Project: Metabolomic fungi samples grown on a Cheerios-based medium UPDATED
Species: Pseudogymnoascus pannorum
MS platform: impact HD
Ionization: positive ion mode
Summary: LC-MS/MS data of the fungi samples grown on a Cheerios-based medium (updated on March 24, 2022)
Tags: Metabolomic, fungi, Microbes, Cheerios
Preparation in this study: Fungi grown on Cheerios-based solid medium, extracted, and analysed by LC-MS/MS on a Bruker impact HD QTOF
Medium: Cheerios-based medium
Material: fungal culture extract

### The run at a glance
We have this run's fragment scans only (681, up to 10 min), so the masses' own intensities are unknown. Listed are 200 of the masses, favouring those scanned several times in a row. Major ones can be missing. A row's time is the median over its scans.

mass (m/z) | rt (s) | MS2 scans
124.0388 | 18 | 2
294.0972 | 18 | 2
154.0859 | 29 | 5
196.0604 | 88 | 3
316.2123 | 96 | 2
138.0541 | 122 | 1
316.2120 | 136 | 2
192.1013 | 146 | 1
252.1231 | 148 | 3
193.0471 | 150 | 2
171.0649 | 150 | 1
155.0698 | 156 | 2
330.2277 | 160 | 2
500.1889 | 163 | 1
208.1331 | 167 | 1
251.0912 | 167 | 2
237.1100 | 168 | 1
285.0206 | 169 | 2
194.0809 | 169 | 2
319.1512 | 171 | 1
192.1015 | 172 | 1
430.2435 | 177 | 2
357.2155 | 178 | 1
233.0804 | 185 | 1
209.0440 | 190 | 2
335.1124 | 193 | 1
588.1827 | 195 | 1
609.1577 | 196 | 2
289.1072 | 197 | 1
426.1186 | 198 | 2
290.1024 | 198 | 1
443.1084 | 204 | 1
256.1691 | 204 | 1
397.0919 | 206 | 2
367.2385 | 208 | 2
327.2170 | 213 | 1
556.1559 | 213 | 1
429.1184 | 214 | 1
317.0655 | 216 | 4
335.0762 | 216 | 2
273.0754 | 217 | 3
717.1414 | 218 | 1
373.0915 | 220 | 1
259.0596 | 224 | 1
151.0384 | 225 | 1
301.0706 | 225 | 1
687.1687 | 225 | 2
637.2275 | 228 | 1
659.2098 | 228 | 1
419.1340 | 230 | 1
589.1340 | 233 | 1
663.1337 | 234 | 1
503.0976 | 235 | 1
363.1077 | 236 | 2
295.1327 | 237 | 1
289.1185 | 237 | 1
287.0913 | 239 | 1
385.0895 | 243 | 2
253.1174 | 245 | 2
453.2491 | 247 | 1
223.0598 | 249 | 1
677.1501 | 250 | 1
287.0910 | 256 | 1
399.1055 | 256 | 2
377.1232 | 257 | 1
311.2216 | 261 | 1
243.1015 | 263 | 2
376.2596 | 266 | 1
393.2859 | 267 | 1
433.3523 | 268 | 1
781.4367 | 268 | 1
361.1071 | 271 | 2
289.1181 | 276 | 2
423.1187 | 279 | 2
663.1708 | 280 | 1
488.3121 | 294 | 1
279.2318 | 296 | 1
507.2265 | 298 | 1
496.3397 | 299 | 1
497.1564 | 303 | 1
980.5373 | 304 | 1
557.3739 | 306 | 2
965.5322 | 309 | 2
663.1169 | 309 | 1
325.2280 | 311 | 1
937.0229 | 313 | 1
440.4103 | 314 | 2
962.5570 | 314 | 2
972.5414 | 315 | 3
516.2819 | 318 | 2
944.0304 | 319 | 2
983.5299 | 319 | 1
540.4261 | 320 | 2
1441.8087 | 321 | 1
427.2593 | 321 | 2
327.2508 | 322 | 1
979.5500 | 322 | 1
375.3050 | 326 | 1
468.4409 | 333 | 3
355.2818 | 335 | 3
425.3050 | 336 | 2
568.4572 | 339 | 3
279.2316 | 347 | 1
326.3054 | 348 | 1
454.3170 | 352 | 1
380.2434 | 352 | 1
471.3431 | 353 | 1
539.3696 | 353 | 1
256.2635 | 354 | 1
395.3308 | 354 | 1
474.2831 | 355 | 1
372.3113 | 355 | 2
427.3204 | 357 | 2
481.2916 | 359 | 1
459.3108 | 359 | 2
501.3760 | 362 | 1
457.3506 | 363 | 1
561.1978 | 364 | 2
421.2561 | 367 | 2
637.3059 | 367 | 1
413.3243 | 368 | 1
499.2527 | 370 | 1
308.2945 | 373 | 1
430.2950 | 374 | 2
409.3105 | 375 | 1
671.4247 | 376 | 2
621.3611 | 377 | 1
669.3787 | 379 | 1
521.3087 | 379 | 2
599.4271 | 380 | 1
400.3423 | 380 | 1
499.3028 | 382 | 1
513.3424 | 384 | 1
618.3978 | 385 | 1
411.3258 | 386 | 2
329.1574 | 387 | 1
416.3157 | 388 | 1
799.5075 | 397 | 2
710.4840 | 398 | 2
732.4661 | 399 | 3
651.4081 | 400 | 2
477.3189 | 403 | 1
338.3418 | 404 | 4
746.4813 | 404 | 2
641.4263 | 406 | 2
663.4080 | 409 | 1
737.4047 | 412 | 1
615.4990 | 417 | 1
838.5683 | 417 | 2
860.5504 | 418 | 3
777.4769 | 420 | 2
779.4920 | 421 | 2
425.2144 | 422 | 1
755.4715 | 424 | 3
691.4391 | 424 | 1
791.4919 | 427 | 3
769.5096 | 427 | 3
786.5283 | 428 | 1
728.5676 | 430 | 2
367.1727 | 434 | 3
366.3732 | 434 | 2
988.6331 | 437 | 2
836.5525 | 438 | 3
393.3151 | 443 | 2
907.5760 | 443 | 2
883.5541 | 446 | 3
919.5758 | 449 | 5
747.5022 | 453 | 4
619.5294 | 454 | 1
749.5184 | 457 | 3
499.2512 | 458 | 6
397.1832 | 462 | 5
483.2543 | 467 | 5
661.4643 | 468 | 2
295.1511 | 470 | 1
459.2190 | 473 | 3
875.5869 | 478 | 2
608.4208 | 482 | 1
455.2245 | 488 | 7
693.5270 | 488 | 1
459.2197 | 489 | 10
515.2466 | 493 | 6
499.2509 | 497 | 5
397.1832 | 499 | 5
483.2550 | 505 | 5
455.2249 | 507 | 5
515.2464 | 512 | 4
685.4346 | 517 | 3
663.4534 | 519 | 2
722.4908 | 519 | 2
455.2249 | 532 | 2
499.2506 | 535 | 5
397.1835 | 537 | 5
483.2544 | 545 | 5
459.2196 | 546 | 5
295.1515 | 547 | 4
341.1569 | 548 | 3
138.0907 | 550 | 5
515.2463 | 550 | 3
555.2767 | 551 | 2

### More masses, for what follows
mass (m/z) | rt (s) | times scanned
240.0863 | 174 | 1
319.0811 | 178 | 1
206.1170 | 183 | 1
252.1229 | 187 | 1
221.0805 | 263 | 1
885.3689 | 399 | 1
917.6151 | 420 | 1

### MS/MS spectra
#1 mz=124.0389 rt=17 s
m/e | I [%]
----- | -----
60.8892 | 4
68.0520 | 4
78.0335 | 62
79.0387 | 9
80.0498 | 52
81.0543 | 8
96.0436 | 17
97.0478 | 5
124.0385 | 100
Neutral formula C6H5NO2 ([M+H]+); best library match nicotinic acid, SMILES O=C(O)c1cccnc1. The spectrum does not separate it from Isonicotinic acid (O=C(O)c1ccncc1). Class: Organoheterocyclic compounds / Pyridines and derivatives.
Peak formulas, by exact mass: m/z 78.0335 C5H4N+ loss of CH2O2; m/z 80.0498 C5H6N+ loss of CO2; m/z 96.0436 C5H6NO+ loss of CO; m/z 124.0385 C6H6NO2+ (precursor)

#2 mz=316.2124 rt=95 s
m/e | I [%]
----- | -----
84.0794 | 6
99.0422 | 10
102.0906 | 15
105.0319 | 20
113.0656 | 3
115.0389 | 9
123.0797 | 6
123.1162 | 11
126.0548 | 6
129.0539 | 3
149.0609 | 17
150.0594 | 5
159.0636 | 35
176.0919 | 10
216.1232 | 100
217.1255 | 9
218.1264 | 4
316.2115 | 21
[M+H]+ of C16H29NO5; a weak lead is COC(=O)CCC(=O)OCCN1C(C)(C)CC(O)CC1(C)C or something close to it. Estimated probability 0.52.
Candidates for C16H29NO5 [M+H]+, with the chance of each: COC(=O)CCC(=O)OCCN1C(C)(C)CC(O)CC1(C)C, p=0.41; C=C(CC(=O)OC)OOCCN1C(C)(C)CC(O)CC1(C)C, p=0.07; COC(=O)CCC(=O)OCCN1C(C)(C)CCC(O)C1(C)C, p=0.05; none of these, p=0.47
Peak formulas, by exact mass: m/z 102.0906 C5H12NO+; m/z 115.0389 C5H7O3+; m/z 123.1162 C9H15+; m/z 126.0548 C6H8NO2+; m/z 176.0919 C7H14NO4+; m/z 216.1232 C10H18NO4+; m/z 316.2115 C16H30NO5+ (precursor)

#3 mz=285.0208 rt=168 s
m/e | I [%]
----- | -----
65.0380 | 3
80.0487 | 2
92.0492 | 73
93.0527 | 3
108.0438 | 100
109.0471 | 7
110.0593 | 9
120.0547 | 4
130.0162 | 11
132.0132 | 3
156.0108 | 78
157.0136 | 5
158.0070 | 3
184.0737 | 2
Sulfachloropyridazine, C10H9ClN4O2S, [M+H]+, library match (level 2). SMILES Nc1ccc(S(=O)(=O)Nc2ccc(Cl)nn2)cc1.
Peak formulas, by exact mass: m/z 65.0380 C5H5+; m/z 80.0487 C5H6N+; m/z 92.0492 C6H6N+ (piece *c1ccc(N)cc1); m/z 108.0438 C6H6NO+; m/z 110.0593 C6H8NO+; m/z 120.0547 C6H6N3+; m/z 130.0162 C4H5ClN3+ (piece *Nc1ccc(Cl)nn1); m/z 156.0108 C6H6NO2S+ (piece *S(=O)(=O)c1ccc(N)cc1)

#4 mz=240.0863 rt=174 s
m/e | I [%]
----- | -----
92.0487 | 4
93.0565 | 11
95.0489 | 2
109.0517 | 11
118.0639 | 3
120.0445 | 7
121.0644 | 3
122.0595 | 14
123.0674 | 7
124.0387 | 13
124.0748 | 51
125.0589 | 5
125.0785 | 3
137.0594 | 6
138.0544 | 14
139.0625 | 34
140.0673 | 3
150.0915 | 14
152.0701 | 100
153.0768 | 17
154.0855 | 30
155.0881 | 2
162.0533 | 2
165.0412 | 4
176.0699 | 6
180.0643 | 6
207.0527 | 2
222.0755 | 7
[M+H]+ of C11H13NO5, probably 3-(2,4-dimethoxyanilino)-3-oxopropanoic acid, COc1ccc(NC(=O)CC(=O)O)c(OC)c1. Estimated probability 0.74. Likely class: Benzene and substituted derivatives.
Candidates for C11H13NO5 [M+H]+, with the chance of each: 3-(2,4-dimethoxyanilino)-3-oxopropanoic acid, COc1ccc(NC(=O)CC(=O)O)c(OC)c1, p=0.74; none of these, p=0.26
Peak formulas, by exact mass: m/z 92.0487 C6H6N+; m/z 93.0565 C6H7N+•; m/z 109.0517 C6H7NO+•; m/z 120.0445 C7H6NO+; m/z 122.0595 C7H8NO+; m/z 124.0387 C6H6NO2+; m/z 124.0748 C7H10NO+; m/z 125.0589 C7H9O2+; m/z 137.0594 C8H9O2+ (piece *c1ccc(OC)cc1OC); m/z 138.0544 C7H8NO2+; m/z 139.0625 C7H9NO2+•; m/z 150.0915 C9H12NO+ loss of C2H2O4; m/z 152.0701 C8H10NO2+ (piece *Nc1ccc(OC)cc1OC); m/z 154.0855 C8H12NO2+ (piece *Nc1ccc(OC)cc1OC); m/z 176.0699 C10H10NO2+ loss of CH2O2 + H2O; m/z 180.0643 C9H10NO3+ (piece *C(=O)Nc1ccc(OC)cc1OC); m/z 222.0755 C11H12NO4+ loss of H2O

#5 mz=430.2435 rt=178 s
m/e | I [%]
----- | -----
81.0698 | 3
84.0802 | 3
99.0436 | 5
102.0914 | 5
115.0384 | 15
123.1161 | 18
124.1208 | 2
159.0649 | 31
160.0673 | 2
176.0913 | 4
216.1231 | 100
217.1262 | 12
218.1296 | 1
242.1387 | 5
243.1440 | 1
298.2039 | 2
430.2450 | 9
[M+H]+ of C21H35NO8, probably COC(=O)CCC(=O)OCCN1C(C)(C)CC(OC(=O)CCC(=O)OC)CC1(C)C. Estimated probability 0.78.
Candidates for C21H35NO8 [M+H]+, with the chance of each: COC(=O)CCC(=O)OCCN1C(C)(C)CC(OC(=O)CCC(=O)OC)CC1(C)C, p=0.78; none of these, p=0.22
Peak formulas, by exact mass: m/z 99.0436 C5H7O2+; m/z 102.0914 C5H12NO+; m/z 115.0384 C5H7O3+ (piece *C(=O)CCC(=O)OC); m/z 123.1161 C9H15+; m/z 159.0649 C7H11O4+ (piece *CCOC(=O)CCC(=O)OC); m/z 216.1231 C10H18NO4+; m/z 242.1387 C12H20NO4+; m/z 430.2450 C21H36NO8+ (precursor)

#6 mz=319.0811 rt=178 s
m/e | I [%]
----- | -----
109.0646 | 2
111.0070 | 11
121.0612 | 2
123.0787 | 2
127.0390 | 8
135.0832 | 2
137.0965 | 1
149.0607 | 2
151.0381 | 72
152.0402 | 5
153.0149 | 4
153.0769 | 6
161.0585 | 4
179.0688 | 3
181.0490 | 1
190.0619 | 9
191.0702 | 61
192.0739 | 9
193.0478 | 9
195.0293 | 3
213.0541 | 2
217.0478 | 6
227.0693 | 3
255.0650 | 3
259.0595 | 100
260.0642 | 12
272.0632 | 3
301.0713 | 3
[M+H]+, C16H14O7, Cc1cc(O)cc2c1C(=O)CC(O)(Cc1cc(=O)cc(O)o1)O2, Octoketide 4b [level 2]. Class: Organoheterocyclic compounds > Benzopyrans.
Peak formulas, by exact mass: m/z 111.0070 C5H3O3+ (piece *c1cc(=O)cc(O)o1); m/z 127.0390 C6H7O3+ (piece *Cc1cc(=O)cc(O)o1); m/z 151.0381 C8H7O3+; m/z 161.0585 C10H9O2+; m/z 191.0702 C11H11O3+; m/z 213.0541 C13H9O3+; m/z 217.0478 C12H9O4+; m/z 259.0595 C14H11O5+ loss of C2H4O2

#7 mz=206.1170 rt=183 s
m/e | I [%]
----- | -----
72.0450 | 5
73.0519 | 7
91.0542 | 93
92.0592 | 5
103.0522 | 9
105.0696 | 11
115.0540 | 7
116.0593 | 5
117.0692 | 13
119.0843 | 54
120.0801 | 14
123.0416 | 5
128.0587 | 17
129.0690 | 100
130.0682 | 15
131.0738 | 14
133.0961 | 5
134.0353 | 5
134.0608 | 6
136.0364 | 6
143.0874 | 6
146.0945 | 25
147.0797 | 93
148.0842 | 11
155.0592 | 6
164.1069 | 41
[M+H]+ of C12H15NO2; best candidate, uncertain: N-(3-oxo-1-phenylbutan-2-yl)acetamide, CC(=O)NC(Cc1ccccc1)C(C)=O. Estimated probability 0.61.
Candidates for C12H15NO2 [M+H]+, with the chance of each: N-(3-oxo-1-phenylbutan-2-yl)acetamide, CC(=O)NC(Cc1ccccc1)C(C)=O, p=0.61; none of these, p=0.39
Peak formulas, by exact mass: m/z 72.0450 C3H6NO+; m/z 91.0542 C7H7+; m/z 105.0696 C8H9+; m/z 115.0540 C9H7+ loss of C3H9NO2; m/z 117.0692 C9H9+ loss of C3H7NO2; m/z 119.0843 C9H11+ loss of C3H5NO2; m/z 120.0801 C8H10N+ loss of C4H6O2; m/z 129.0690 C10H9+ loss of C2H7NO2; m/z 147.0797 C10H11O+ loss of C2H5NO; m/z 164.1069 C10H14NO+ loss of C2H2O

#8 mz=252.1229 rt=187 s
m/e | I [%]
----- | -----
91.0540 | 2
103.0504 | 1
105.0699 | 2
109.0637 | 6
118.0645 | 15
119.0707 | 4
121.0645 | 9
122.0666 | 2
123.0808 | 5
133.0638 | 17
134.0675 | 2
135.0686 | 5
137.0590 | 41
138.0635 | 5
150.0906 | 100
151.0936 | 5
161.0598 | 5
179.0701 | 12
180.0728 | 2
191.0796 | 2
[M+H]+ of C13H17NO4, probably 3-(4-methoxyphenyl)-2-(propanoylamino)propanoic acid, CCC(=O)NC(Cc1ccc(OC)cc1)C(=O)O. Estimated probability 0.71. Likely class: Carboxylic acids and derivatives.
Candidates for C13H17NO4 [M+H]+, with the chance of each: 3-(4-methoxyphenyl)-2-(propanoylamino)propanoic acid, CCC(=O)NC(Cc1ccc(OC)cc1)C(=O)O, p=0.71; none of these, p=0.29
Peak formulas, by exact mass: m/z 109.0637 C7H9O+ (piece *c1ccc(OC)cc1); m/z 118.0645 C8H8N+; m/z 121.0645 C8H9O+ methoxybenzyl; m/z 133.0638 C9H9O+; m/z 137.0590 C8H9O2+; m/z 150.0906 C9H12NO+; m/z 161.0598 C10H9O2+ loss of C3H9NO2; m/z 179.0701 C10H11O3+ (piece *C(Cc1ccc(OC)cc1)C(=O)O)

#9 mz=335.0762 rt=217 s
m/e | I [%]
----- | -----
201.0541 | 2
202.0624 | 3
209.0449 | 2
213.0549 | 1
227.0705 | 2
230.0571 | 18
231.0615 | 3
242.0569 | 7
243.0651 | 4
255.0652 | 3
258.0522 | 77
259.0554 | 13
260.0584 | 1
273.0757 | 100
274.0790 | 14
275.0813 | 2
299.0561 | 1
[M+H]+ of C16H14O8; a weak lead is COc1cc(O)cc(C(=O)O)c1Oc1cc(C)cc(O)c1C(=O)O or something close to it. Estimated probability 0.51. Likely class: Benzene and substituted derivatives.
Candidates for C16H14O8 [M+H]+, with the chance of each: COc1cc(O)cc(C(=O)O)c1Oc1cc(C)cc(O)c1C(=O)O, p=0.24; Barceloneic acid B, COc1cc(O)c(Oc2cc(C)cc(O)c2C(=O)O)c(C(=O)O)c1, p=0.10; none of these, p=0.66
Peak formulas, by exact mass: m/z 230.0571 C13H10O4+•; m/z 258.0522 C14H10O5+•; m/z 273.0757 C15H13O5+ loss of CH2O3

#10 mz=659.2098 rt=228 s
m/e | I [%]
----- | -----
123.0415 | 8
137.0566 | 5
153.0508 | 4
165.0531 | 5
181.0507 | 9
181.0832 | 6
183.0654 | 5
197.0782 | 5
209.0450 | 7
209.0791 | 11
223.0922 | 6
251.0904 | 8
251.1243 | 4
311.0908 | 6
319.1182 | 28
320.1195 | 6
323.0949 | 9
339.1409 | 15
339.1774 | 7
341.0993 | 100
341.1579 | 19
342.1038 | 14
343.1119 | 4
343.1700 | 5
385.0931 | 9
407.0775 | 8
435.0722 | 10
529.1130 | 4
[2M+Na]+ of C17H18O6; a weak lead is Dechlorogriseofulvin, COC1=CC(=O)CC(C)C12Oc1cc(OC)cc(OC)c1C2=O or something close to it. Another ion of the same compound would help confirm this. Estimated probability 0.51.
Peak formulas, by exact mass: m/z 137.0566 C6H10NaO2+; m/z 165.0531 C9H9O3+; m/z 181.0832 C8H14NaO3+; m/z 183.0654 C9H11O4+; m/z 197.0782 C8H14NaO4+; m/z 209.0791 C11H13O4+; m/z 223.0922 C10H16NaO4+; m/z 251.0904 C13H15O5+; m/z 311.0908 C18H15O5+; m/z 341.1579 C17H25O7+; m/z 343.1119 C26H15O+

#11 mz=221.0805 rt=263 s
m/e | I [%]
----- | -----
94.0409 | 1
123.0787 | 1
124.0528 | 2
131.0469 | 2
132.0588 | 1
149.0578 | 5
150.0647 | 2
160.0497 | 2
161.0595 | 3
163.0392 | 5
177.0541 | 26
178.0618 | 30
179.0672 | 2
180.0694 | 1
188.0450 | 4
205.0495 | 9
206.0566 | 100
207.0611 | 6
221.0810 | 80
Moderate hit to Eugenitin, COc1cc2oc(C)cc(=O)c2c(O)c1C; C12H12O4 as [M+H]+. The formula is firmer than the structure.
Peak formulas, by exact mass: m/z 161.0595 C10H9O2+ loss of C2H4O2; m/z 177.0541 C10H9O3+ loss of C2H4O; m/z 178.0618 C10H10O3+•; m/z 205.0495 C11H9O4+ loss of CH4; m/z 206.0566 C11H10O4+•; m/z 221.0810 C12H13O4+ (precursor)

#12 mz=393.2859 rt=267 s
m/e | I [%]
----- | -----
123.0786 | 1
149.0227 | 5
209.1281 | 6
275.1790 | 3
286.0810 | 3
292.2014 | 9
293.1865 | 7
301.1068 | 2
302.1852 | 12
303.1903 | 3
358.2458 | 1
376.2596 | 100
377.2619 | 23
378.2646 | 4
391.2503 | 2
[M+NH4]+ of C21H33N3O3; best candidate, uncertain: CC(C)(C)C(=O)Nc1cc(NC(=O)C(C)(C)C)cc(NC(=O)C(C)(C)C)c1. Estimated probability 0.67. Likely class: Benzene and substituted derivatives.
Candidates for C21H33N3O3 [M+NH4]+, with the chance of each: CC(C)(C)C(=O)Nc1cc(NC(=O)C(C)(C)C)cc(NC(=O)C(C)(C)C)c1, p=0.67; N-[3,5-bis(2-methylbutanoylamino)phenyl]-2-methylbutanamide, CCC(C)C(=O)Nc1cc(NC(=O)C(C)CC)cc(NC(=O)C(C)CC)c1, p=0.05; none of these, p=0.28
Peak formulas, by exact mass: m/z 149.0227 C8H5O3+; m/z 209.1281 C11H17N2O2+; m/z 292.2014 C16H26N3O2+; m/z 302.1852 C19H26O3+•; m/z 376.2596 C21H34N3O3+ loss of NH3

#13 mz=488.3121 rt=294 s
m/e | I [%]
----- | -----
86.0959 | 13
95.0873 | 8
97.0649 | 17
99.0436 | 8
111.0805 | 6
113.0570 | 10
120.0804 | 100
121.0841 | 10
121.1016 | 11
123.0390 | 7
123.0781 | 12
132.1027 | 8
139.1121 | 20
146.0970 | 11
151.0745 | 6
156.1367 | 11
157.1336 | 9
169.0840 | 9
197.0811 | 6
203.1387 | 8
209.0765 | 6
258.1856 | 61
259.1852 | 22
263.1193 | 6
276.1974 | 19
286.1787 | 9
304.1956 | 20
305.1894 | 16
[M+H]+ of C27H41N3O5; a weak lead is Beauveriolide III, CCCCC(C)C1CC(O)=NC(Cc2ccccc2)C(O)=NC(C)C(O)=NC(C(C)CC)C(=O)O1 or something close to it. Estimated probability 0.51.
Candidates for C27H41N3O5 [M+H]+, with the chance of each: Beauveriolide III, CCCCC(C)C1CC(O)=NC(Cc2ccccc2)C(O)=NC(C)C(O)=NC(C(C)CC)C(=O)O1, p=0.23; Beauverolide I, CCCCC(C)C1CC(=O)NC(Cc2ccccc2)C(=O)NC(C)C(=O)NC(CC(C)C)C(=O)O1, p=0.13; none of these, p=0.64
Peak formulas, by exact mass: m/z 86.0959 C5H12N+; m/z 97.0649 C6H9O+; m/z 99.0436 C5H7O2+; m/z 111.0805 C7H11O+; m/z 120.0804 C8H10N+; m/z 121.1016 C9H13+; m/z 139.1121 C9H15O+; m/z 151.0745 C9H11O2+; m/z 157.1336 C8H17N2O+; m/z 197.0811 C10H13O4+; m/z 203.1387 C9H19N2O3+; m/z 258.1856 C17H24NO+; m/z 286.1787 C18H24NO2+

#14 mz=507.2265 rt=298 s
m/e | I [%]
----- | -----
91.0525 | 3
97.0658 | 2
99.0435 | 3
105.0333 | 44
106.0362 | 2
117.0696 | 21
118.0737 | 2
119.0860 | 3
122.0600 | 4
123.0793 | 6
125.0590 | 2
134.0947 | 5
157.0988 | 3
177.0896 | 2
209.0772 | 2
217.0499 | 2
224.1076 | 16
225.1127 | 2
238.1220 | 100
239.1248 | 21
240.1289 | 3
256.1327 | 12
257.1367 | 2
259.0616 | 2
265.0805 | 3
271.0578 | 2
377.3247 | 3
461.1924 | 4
[M+H]+ of C32H30N2O4: Asperphenamate, O=C(NC(COC(=O)C(Cc1ccccc1)NC(=O)c1ccccc1)Cc1ccccc1)c1ccccc1. Estimated probability 0.96. Likely class: Carboxylic acids and derivatives.
Candidates for C32H30N2O4 [M+H]+, with the chance of each: Asperphenamate, O=C(NC(COC(=O)C(Cc1ccccc1)NC(=O)c1ccccc1)Cc1ccccc1)c1ccccc1, p=0.96; none of these, p=0.04
Peak formulas, by exact mass: m/z 105.0333 C7H5O+ benzoyl; m/z 117.0696 C9H9+; m/z 238.1220 C16H16NO+ (piece *CC(Cc1ccccc1)NC(=O)c1ccccc1); m/z 256.1327 C16H18NO2+

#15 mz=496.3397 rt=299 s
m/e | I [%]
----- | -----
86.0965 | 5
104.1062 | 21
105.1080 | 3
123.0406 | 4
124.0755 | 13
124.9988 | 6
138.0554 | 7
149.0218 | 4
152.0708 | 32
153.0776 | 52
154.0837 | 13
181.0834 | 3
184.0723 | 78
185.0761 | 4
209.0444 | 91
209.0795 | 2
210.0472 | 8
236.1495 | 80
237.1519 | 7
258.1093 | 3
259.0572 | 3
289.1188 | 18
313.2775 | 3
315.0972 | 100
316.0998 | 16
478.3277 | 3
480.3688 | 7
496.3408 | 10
Fragments are those of a lysophosphatidylcholine. Mass fits LPC 16:0, C24H50NO7P, as [M+H]+.
Peak formulas, by exact mass: m/z 86.0965 C5H12N+; m/z 104.1062 C5H14NO+; m/z 124.0755 C7H10NO+; m/z 124.9988 C2H6O4P+; m/z 138.0554 C7H8NO2+; m/z 152.0708 C8H10NO2+; m/z 153.0776 C8H11NO2+•; m/z 184.0723 C5H15NO4P+; m/z 496.3408 C24H51NO7P+ (precursor)

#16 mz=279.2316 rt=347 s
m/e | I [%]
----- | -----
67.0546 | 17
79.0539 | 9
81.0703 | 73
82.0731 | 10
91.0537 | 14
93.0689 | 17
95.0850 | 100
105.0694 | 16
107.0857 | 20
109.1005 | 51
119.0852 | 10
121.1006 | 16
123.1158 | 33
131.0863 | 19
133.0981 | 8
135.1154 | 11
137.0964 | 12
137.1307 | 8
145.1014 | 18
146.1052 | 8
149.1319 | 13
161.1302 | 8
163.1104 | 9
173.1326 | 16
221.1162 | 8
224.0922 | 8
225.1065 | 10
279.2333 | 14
C18H30O2, [M+H]+: FA 18:3 or an isomer (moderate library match).
Peak formulas, by exact mass: m/z 67.0546 C5H7+; m/z 79.0539 C6H7+; m/z 81.0703 C6H9+; m/z 91.0537 C7H7+; m/z 93.0689 C7H9+; m/z 95.0850 C7H11+; m/z 105.0694 C8H9+; m/z 107.0857 C8H11+; m/z 109.1005 C8H13+; m/z 119.0852 C9H11+; m/z 121.1006 C9H13+; m/z 123.1158 C9H15+; m/z 135.1154 C10H15+; m/z 137.0964 C9H13O+; m/z 145.1014 C11H13+; m/z 149.1319 C11H17+; m/z 163.1104 C11H15O+; m/z 279.2333 C18H31O2+ (precursor)

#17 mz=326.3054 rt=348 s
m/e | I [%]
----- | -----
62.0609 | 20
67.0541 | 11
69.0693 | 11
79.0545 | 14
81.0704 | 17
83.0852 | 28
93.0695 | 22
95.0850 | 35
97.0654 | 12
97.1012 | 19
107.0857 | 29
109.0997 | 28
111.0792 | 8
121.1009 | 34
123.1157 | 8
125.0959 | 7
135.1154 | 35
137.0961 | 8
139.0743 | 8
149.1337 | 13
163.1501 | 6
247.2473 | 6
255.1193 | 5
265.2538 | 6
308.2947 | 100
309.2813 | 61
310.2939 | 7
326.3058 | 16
A weak lead: NAE 18:1, C20H39NO2, [M+H]+. Estimated probability 0.51.
Peak formulas, by exact mass: m/z 67.0541 C5H7+; m/z 69.0693 C5H9+; m/z 79.0545 C6H7+; m/z 81.0704 C6H9+; m/z 83.0852 C6H11+; m/z 93.0695 C7H9+; m/z 95.0850 C7H11+; m/z 97.0654 C6H9O+; m/z 97.1012 C7H13+; m/z 107.0857 C8H11+; m/z 111.0792 C7H11O+; m/z 121.1009 C9H13+; m/z 123.1157 C9H15+; m/z 125.0959 C8H13O+; m/z 135.1154 C10H15+; m/z 137.0961 C9H13O+; m/z 139.0743 C8H11O2+; m/z 308.2947 C20H38NO+ loss of H2O; m/z 326.3058 C20H40NO2+ (precursor)

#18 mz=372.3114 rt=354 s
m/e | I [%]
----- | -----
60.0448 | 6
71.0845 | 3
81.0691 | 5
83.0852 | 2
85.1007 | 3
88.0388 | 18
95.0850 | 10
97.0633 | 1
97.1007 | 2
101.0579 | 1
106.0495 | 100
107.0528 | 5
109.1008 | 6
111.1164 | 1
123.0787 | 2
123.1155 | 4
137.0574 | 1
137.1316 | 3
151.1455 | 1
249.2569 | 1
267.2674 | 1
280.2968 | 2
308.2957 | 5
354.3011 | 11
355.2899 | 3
[M+H]+, C21H41NO4, C(CCCCCCCCCC)CCCCCCC(=O)NC(CO)C(=O)O, Ser-C18:0 [level 2] Chain isomers are possible.
Peak formulas, by exact mass: m/z 81.0691 C6H9+; m/z 83.0852 C6H11+; m/z 85.1007 C6H13+; m/z 88.0388 C3H6NO2+; m/z 95.0850 C7H11+; m/z 97.1007 C7H13+; m/z 106.0495 C3H8NO3+; m/z 109.1008 C8H13+; m/z 111.1164 C8H15+; m/z 123.1155 C9H15+; m/z 137.1316 C10H17+; m/z 267.2674 C18H35O+

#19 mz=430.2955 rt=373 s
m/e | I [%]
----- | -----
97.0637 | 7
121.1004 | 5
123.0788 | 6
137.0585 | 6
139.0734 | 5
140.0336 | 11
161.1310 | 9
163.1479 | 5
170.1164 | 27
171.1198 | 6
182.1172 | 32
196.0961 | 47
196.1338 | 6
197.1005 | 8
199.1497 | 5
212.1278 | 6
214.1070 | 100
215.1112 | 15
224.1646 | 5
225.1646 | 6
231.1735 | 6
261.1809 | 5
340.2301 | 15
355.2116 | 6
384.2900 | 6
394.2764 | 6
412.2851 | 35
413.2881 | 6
Level 3: C26H39NO4 | [M+H]+ | CCC(C)c1c(O)c(C(=O)C2C3C(C)CC(C)CC3C=CC2C2(C)OC2C)c(O)n1C or isomer.
Peak formulas, by exact mass: m/z 97.0637 C6H9O+; m/z 121.1004 C9H13+; m/z 140.0336 C6H6NO3+; m/z 161.1310 C12H17+; m/z 163.1479 C12H19+; m/z 170.1164 C9H16NO2+; m/z 182.1172 C10H16NO2+; m/z 196.0961 C10H14NO3+; m/z 214.1070 C10H16NO4+; m/z 224.1646 C13H22NO2+; m/z 231.1735 C16H23O+; m/z 384.2900 C25H38NO2+ loss of CH2O2; m/z 412.2851 C26H38NO3+ loss of H2O

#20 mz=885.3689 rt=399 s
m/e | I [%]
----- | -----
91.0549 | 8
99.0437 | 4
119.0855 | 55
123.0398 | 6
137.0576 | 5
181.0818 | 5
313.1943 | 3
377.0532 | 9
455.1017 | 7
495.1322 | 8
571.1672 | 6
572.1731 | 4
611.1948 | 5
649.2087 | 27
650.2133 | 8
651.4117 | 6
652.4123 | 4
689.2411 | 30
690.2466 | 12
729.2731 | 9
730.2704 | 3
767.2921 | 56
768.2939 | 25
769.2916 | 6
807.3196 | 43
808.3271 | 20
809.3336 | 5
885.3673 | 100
[M+H]+ of C53H58O8P2; best candidate, uncertain: CC(C)(c1ccccc1)c1ccc(OP2(=O)OCC3(CO2)COP(=O)(Oc2ccc(C(C)(C)c4ccccc4)cc2C(C)(C)c2ccccc2)OC3)c(C(C)(C)c2ccccc2)c1. Estimated probability 0.54.
Candidates for C53H58O8P2 [M+H]+, with the chance of each: CC(C)(c1ccccc1)c1ccc(OP2(=O)OCC3(CO2)COP(=O)(Oc2ccc(C(C)(C)c4ccccc4)cc2C(C)(C)c2ccccc2)OC3)c(C(C)(C)c2ccccc2)c1, p=0.54; none of these, p=0.46
Peak formulas, by exact mass: m/z 99.0437 C5H7O2+; m/z 119.0855 C9H11+; m/z 313.1943 C24H25+; m/z 377.0532 C14H19O8P2+; m/z 571.1672 C36H28O5P+; m/z 729.2731 C41H47O8P2+; m/z 767.2921 C51H44O5P+; m/z 807.3196 C47H53O8P2+ loss of C6H6; m/z 808.3271 C47H54O8P2+•; m/z 809.3336 C47H55O8P2+ loss of C6H4; m/z 885.3673 C53H59O8P2+ (precursor)

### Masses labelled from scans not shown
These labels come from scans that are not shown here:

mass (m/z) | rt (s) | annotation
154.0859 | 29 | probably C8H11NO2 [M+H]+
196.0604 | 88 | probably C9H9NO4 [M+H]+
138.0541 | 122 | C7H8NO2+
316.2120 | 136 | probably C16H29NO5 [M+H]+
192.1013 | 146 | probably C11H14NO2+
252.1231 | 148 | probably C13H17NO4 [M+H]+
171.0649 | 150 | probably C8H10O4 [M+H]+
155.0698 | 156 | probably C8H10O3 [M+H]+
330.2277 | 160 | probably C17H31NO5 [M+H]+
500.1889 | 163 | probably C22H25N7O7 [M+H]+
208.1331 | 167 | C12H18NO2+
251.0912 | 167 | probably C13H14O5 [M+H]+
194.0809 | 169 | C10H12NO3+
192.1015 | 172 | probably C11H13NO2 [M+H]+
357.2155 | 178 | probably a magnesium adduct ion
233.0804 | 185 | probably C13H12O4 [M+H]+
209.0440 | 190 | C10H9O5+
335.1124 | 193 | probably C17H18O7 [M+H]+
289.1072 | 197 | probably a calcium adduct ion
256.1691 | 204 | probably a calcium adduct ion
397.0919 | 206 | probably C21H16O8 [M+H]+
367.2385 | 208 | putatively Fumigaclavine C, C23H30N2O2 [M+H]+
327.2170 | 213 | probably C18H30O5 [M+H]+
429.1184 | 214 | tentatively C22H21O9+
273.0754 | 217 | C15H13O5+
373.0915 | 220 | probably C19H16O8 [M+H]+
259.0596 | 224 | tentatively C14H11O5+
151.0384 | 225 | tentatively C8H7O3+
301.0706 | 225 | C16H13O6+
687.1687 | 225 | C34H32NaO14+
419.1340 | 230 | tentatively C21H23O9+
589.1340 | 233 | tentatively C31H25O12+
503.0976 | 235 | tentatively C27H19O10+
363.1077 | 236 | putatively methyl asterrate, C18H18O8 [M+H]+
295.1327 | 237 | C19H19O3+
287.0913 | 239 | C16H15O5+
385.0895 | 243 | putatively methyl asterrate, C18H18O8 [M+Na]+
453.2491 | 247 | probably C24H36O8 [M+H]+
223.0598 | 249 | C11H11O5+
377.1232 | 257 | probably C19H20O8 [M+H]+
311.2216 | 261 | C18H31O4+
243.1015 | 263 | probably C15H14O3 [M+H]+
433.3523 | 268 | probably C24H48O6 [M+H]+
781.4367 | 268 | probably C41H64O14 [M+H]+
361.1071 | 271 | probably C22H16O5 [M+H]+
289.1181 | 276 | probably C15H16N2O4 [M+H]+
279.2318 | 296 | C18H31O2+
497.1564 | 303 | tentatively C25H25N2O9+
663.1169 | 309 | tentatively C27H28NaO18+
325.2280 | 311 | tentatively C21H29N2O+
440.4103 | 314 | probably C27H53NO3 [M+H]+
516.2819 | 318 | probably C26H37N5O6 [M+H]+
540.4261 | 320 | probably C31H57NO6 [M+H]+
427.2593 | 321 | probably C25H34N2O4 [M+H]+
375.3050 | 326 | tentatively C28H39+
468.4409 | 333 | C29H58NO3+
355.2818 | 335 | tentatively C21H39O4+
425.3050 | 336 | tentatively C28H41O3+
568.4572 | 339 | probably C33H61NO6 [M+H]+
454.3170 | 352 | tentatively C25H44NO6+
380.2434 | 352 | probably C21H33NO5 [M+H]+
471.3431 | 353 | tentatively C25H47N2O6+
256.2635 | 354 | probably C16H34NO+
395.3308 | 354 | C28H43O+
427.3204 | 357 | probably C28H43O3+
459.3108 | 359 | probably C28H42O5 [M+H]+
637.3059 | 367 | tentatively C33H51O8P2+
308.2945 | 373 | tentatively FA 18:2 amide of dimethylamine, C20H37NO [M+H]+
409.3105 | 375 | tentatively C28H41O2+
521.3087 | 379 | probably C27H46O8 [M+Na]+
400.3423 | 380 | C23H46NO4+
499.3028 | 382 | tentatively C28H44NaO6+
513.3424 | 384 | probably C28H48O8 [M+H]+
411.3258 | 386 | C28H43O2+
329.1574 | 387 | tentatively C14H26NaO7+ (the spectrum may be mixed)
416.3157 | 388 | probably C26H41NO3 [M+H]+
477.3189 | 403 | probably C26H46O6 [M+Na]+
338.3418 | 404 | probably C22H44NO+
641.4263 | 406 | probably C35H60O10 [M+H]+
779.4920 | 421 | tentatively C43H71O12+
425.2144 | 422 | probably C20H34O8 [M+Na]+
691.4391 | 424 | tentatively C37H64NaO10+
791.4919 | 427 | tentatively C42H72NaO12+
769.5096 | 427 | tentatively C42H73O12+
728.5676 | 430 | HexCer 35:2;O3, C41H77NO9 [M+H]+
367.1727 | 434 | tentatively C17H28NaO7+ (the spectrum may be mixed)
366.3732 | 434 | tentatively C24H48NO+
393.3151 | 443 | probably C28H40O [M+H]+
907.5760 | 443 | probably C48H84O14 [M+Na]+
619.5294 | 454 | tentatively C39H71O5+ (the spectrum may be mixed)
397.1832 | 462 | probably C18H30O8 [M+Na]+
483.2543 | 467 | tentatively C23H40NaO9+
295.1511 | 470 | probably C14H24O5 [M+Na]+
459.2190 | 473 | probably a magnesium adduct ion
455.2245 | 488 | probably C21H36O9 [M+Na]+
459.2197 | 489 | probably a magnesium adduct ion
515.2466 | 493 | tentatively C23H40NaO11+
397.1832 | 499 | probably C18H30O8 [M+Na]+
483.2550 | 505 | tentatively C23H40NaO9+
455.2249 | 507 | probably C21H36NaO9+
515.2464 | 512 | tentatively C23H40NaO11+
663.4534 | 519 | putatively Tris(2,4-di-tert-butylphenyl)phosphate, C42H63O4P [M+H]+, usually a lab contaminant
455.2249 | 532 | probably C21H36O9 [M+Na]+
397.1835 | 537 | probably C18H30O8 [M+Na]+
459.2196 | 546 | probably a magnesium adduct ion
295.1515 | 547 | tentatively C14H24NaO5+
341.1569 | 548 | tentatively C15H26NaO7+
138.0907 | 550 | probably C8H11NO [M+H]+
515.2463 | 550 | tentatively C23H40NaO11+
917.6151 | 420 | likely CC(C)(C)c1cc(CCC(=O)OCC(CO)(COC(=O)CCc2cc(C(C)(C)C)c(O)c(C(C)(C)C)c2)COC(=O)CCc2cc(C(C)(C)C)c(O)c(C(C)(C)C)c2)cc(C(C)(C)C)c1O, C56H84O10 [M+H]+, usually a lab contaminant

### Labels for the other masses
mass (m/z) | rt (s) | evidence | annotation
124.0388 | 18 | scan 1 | putatively nicotinic acid or an isomer, C6H5NO2 [M+H]+
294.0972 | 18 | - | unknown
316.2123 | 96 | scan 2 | tentatively COC(=O)CCC(=O)OCCN1C(C)(C)CC(O)CC1(C)C or an isomer, C16H29NO5 [M+H]+, usually a lab contaminant
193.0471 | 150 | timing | probably [M+Na]+ of the molecule that gives 171.0649 (C8H10O4)
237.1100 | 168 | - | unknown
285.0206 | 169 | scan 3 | putatively Sulfachloropyridazine, C10H9ClN4O2S [M+H]+, often an added standard
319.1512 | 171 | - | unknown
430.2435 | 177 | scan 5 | likely COC(=O)CCC(=O)OCCN1C(C)(C)CC(OC(=O)CCC(=O)OC)CC1(C)C, C21H35NO8 [M+H]+, usually a lab contaminant
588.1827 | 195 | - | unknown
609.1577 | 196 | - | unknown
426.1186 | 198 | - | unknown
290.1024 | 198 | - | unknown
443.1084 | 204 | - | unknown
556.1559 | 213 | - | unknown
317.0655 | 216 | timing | probably [M+H-H2O]+ of the molecule that gives 335.0762 (tentatively COc1cc(O)cc(C(=O)O)c1Oc1cc(C)cc(O)c1C(=O)O or an isomer)
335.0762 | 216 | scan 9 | tentatively COc1cc(O)cc(C(=O)O)c1Oc1cc(C)cc(O)c1C(=O)O or an isomer, C16H14O8 [M+H]+
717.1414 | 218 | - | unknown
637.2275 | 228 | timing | probably [2M+H]+ of the molecule that gives 659.2098 (tentatively Dechlorogriseofulvin or an isomer)
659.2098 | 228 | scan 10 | tentatively Dechlorogriseofulvin or an isomer, C17H18O6 [2M+Na]+
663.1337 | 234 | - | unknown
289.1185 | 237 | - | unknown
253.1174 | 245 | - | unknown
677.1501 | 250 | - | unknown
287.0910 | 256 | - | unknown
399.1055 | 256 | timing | probably [M+Na]+ of the molecule that gives 377.1232 (C19H20O8)
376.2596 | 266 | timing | probably [M+H]+ of the molecule that gives 393.2859 (C21H33N3O3), usually a lab contaminant
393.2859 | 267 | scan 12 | tentatively CC(C)(C)C(=O)Nc1cc(NC(=O)C(C)(C)C)cc(NC(=O)C(C)(C)C)c1, C21H33N3O3 [M+NH4]+, usually a lab contaminant
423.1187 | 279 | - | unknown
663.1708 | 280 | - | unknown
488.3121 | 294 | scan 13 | tentatively Beauveriolide III or an isomer, C27H41N3O5 [M+H]+
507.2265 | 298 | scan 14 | Asperphenamate, C32H30N2O4 [M+H]+
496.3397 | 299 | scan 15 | LPC 16:0, C24H50NO7P [M+H]+
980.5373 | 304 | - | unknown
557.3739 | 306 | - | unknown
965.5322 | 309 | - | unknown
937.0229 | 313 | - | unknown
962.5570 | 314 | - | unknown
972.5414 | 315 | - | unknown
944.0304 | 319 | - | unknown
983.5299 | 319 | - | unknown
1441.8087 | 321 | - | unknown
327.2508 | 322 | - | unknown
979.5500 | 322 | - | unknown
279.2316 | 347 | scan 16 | tentatively FA 18:3 or an isomer, C18H30O2 [M+H]+
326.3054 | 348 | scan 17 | tentatively NAE 18:1, C20H39NO2 [M+H]+
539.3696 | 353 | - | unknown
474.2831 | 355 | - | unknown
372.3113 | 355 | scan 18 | putatively Ser-C18:0 or an isomer, C21H41NO4 [M+H]+
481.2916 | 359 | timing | probably [M+Na]+ of the molecule that gives 459.3108 (C28H42O5)
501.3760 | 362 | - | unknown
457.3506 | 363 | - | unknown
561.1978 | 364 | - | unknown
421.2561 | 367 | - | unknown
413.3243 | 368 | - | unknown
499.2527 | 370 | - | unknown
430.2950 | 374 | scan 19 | tentatively CCC(C)c1c(O)c(C(=O)C2C3C(C)CC(C)CC3C=CC2C2(C)OC2C)c(O)n1C or an isomer, C26H39NO4 [M+H]+
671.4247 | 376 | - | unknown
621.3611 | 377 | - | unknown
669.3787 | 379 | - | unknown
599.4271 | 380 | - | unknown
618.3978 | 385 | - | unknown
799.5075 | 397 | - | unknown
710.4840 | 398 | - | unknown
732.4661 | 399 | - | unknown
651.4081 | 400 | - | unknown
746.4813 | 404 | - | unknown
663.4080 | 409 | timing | probably [M+Na]+ of the molecule that gives 641.4263 (C35H60O10)
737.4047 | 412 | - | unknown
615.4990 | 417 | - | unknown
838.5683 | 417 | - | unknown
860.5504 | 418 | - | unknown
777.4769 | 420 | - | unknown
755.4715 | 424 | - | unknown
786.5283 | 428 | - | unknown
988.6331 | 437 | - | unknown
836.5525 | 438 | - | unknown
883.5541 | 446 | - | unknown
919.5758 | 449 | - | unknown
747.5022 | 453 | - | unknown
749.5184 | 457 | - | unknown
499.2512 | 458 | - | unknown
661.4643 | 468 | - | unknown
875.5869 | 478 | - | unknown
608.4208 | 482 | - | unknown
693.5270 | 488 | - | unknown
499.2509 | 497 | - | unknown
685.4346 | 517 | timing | probably [M+Na]+ of the molecule that gives 663.4534 (putatively Tris(2,4-di-tert-butylphenyl)phosphate), usually a lab contaminant
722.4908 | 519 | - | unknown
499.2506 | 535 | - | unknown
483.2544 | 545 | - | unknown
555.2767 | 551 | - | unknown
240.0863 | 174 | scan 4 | likely 3-(2,4-dimethoxyanilino)-3-oxopropanoic acid, C11H13NO5 [M+H]+
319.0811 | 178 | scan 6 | putatively Octoketide 4b, C16H14O7 [M+H]+
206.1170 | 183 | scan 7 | tentatively N-(3-oxo-1-phenylbutan-2-yl)acetamide, C12H15NO2 [M+H]+
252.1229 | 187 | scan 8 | likely 3-(4-methoxyphenyl)-2-(propanoylamino)propanoic acid, C13H17NO4 [M+H]+
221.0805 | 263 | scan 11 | tentatively Eugenitin or an isomer, C12H12O4 [M+H]+
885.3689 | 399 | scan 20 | tentatively CC(C)(c1ccccc1)c1ccc(OP2(=O)OCC3(CO2)COP(=O)(Oc2ccc(C(C)(C)c4ccccc4)cc2C(C)(C)c2ccccc2)OC3)c(C(C)(C)c2ccccc2)c1, C53H58O8P2 [M+H]+, usually a lab contaminant

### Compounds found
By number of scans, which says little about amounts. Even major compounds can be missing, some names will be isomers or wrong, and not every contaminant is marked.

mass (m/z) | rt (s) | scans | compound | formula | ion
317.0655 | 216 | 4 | tentatively COc1cc(O)cc(C(=O)O)c1Oc1cc(C)cc(O)c1C(=O)O or an isomer | C16H14O8 | probably [M+H-H2O]+
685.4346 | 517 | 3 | putatively Tris(2,4-di-tert-butylphenyl)phosphate, usually a lab contaminant | C42H63O4P | probably [M+Na]+
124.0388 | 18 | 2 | putatively nicotinic acid or an isomer | C6H5NO2 | [M+H]+
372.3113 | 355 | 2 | putatively Ser-C18:0 or an isomer | C21H41NO4 | [M+H]+
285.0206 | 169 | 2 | putatively Sulfachloropyridazine, often an added standard | C10H9ClN4O2S | [M+H]+
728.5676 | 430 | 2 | HexCer 35:2;O3 | C41H77NO9 | [M+H]+
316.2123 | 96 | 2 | tentatively COC(=O)CCC(=O)OCCN1C(C)(C)CC(O)CC1(C)C or an isomer, usually a lab contaminant | C16H29NO5 | [M+H]+
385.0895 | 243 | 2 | putatively methyl asterrate | C18H18O8 | [M+Na]+
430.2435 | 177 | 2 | likely COC(=O)CCC(=O)OCCN1C(C)(C)CC(OC(=O)CCC(=O)OC)CC1(C)C, usually a lab contaminant | C21H35NO8 | [M+H]+
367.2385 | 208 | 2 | putatively Fumigaclavine C | C23H30N2O2 | [M+H]+
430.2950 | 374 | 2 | tentatively CCC(C)c1c(O)c(C(=O)C2C3C(C)CC(C)CC3C=CC2C2(C)OC2C)c(O)n1C or an isomer | C26H39NO4 | [M+H]+
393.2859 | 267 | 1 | tentatively CC(C)(C)C(=O)Nc1cc(NC(=O)C(C)(C)C)cc(NC(=O)C(C)(C)C)c1, usually a lab contaminant | C21H33N3O3 | [M+NH4]+
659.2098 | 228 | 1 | tentatively Dechlorogriseofulvin or an isomer | C17H18O6 | [2M+Na]+
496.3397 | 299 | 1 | LPC 16:0 | C24H50NO7P | [M+H]+
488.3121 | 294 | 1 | tentatively Beauveriolide III or an isomer | C27H41N3O5 | [M+H]+
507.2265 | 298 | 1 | Asperphenamate | C32H30N2O4 | [M+H]+
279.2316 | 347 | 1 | tentatively FA 18:3 or an isomer | C18H30O2 | [M+H]+
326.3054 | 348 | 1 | tentatively NAE 18:1 | C20H39NO2 | [M+H]+
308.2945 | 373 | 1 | tentatively FA 18:2 amide of dimethylamine | C20H37NO | [M+H]+
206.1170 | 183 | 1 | tentatively N-(3-oxo-1-phenylbutan-2-yl)acetamide | C12H15NO2 | [M+H]+
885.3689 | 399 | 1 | tentatively CC(C)(c1ccccc1)c1ccc(OP2(=O)OCC3(CO2)COP(=O)(Oc2ccc(C(C)(C)c4ccccc4)cc2C(C)(C)c2ccccc2)OC3)c(C(C)(C)c2ccccc2)c1, usually a lab contaminant | C53H58O8P2 | [M+H]+
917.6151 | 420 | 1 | likely CC(C)(C)c1cc(CCC(=O)OCC(CO)(COC(=O)CCc2cc(C(C)(C)C)c(O)c(C(C)(C)C)c2)COC(=O)CCc2cc(C(C)(C)C)c(O)c(C(C)(C)C)c2)cc(C(C)(C)C)c1O, usually a lab contaminant | C56H84O10 | [M+H]+
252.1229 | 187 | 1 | likely 3-(4-methoxyphenyl)-2-(propanoylamino)propanoic acid | C13H17NO4 | [M+H]+
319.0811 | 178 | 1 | putatively Octoketide 4b | C16H14O7 | [M+H]+
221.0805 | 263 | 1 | tentatively Eugenitin or an isomer | C12H12O4 | [M+H]+
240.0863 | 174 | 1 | likely 3-(2,4-dimethoxyanilino)-3-oxopropanoic acid | C11H13NO5 | [M+H]+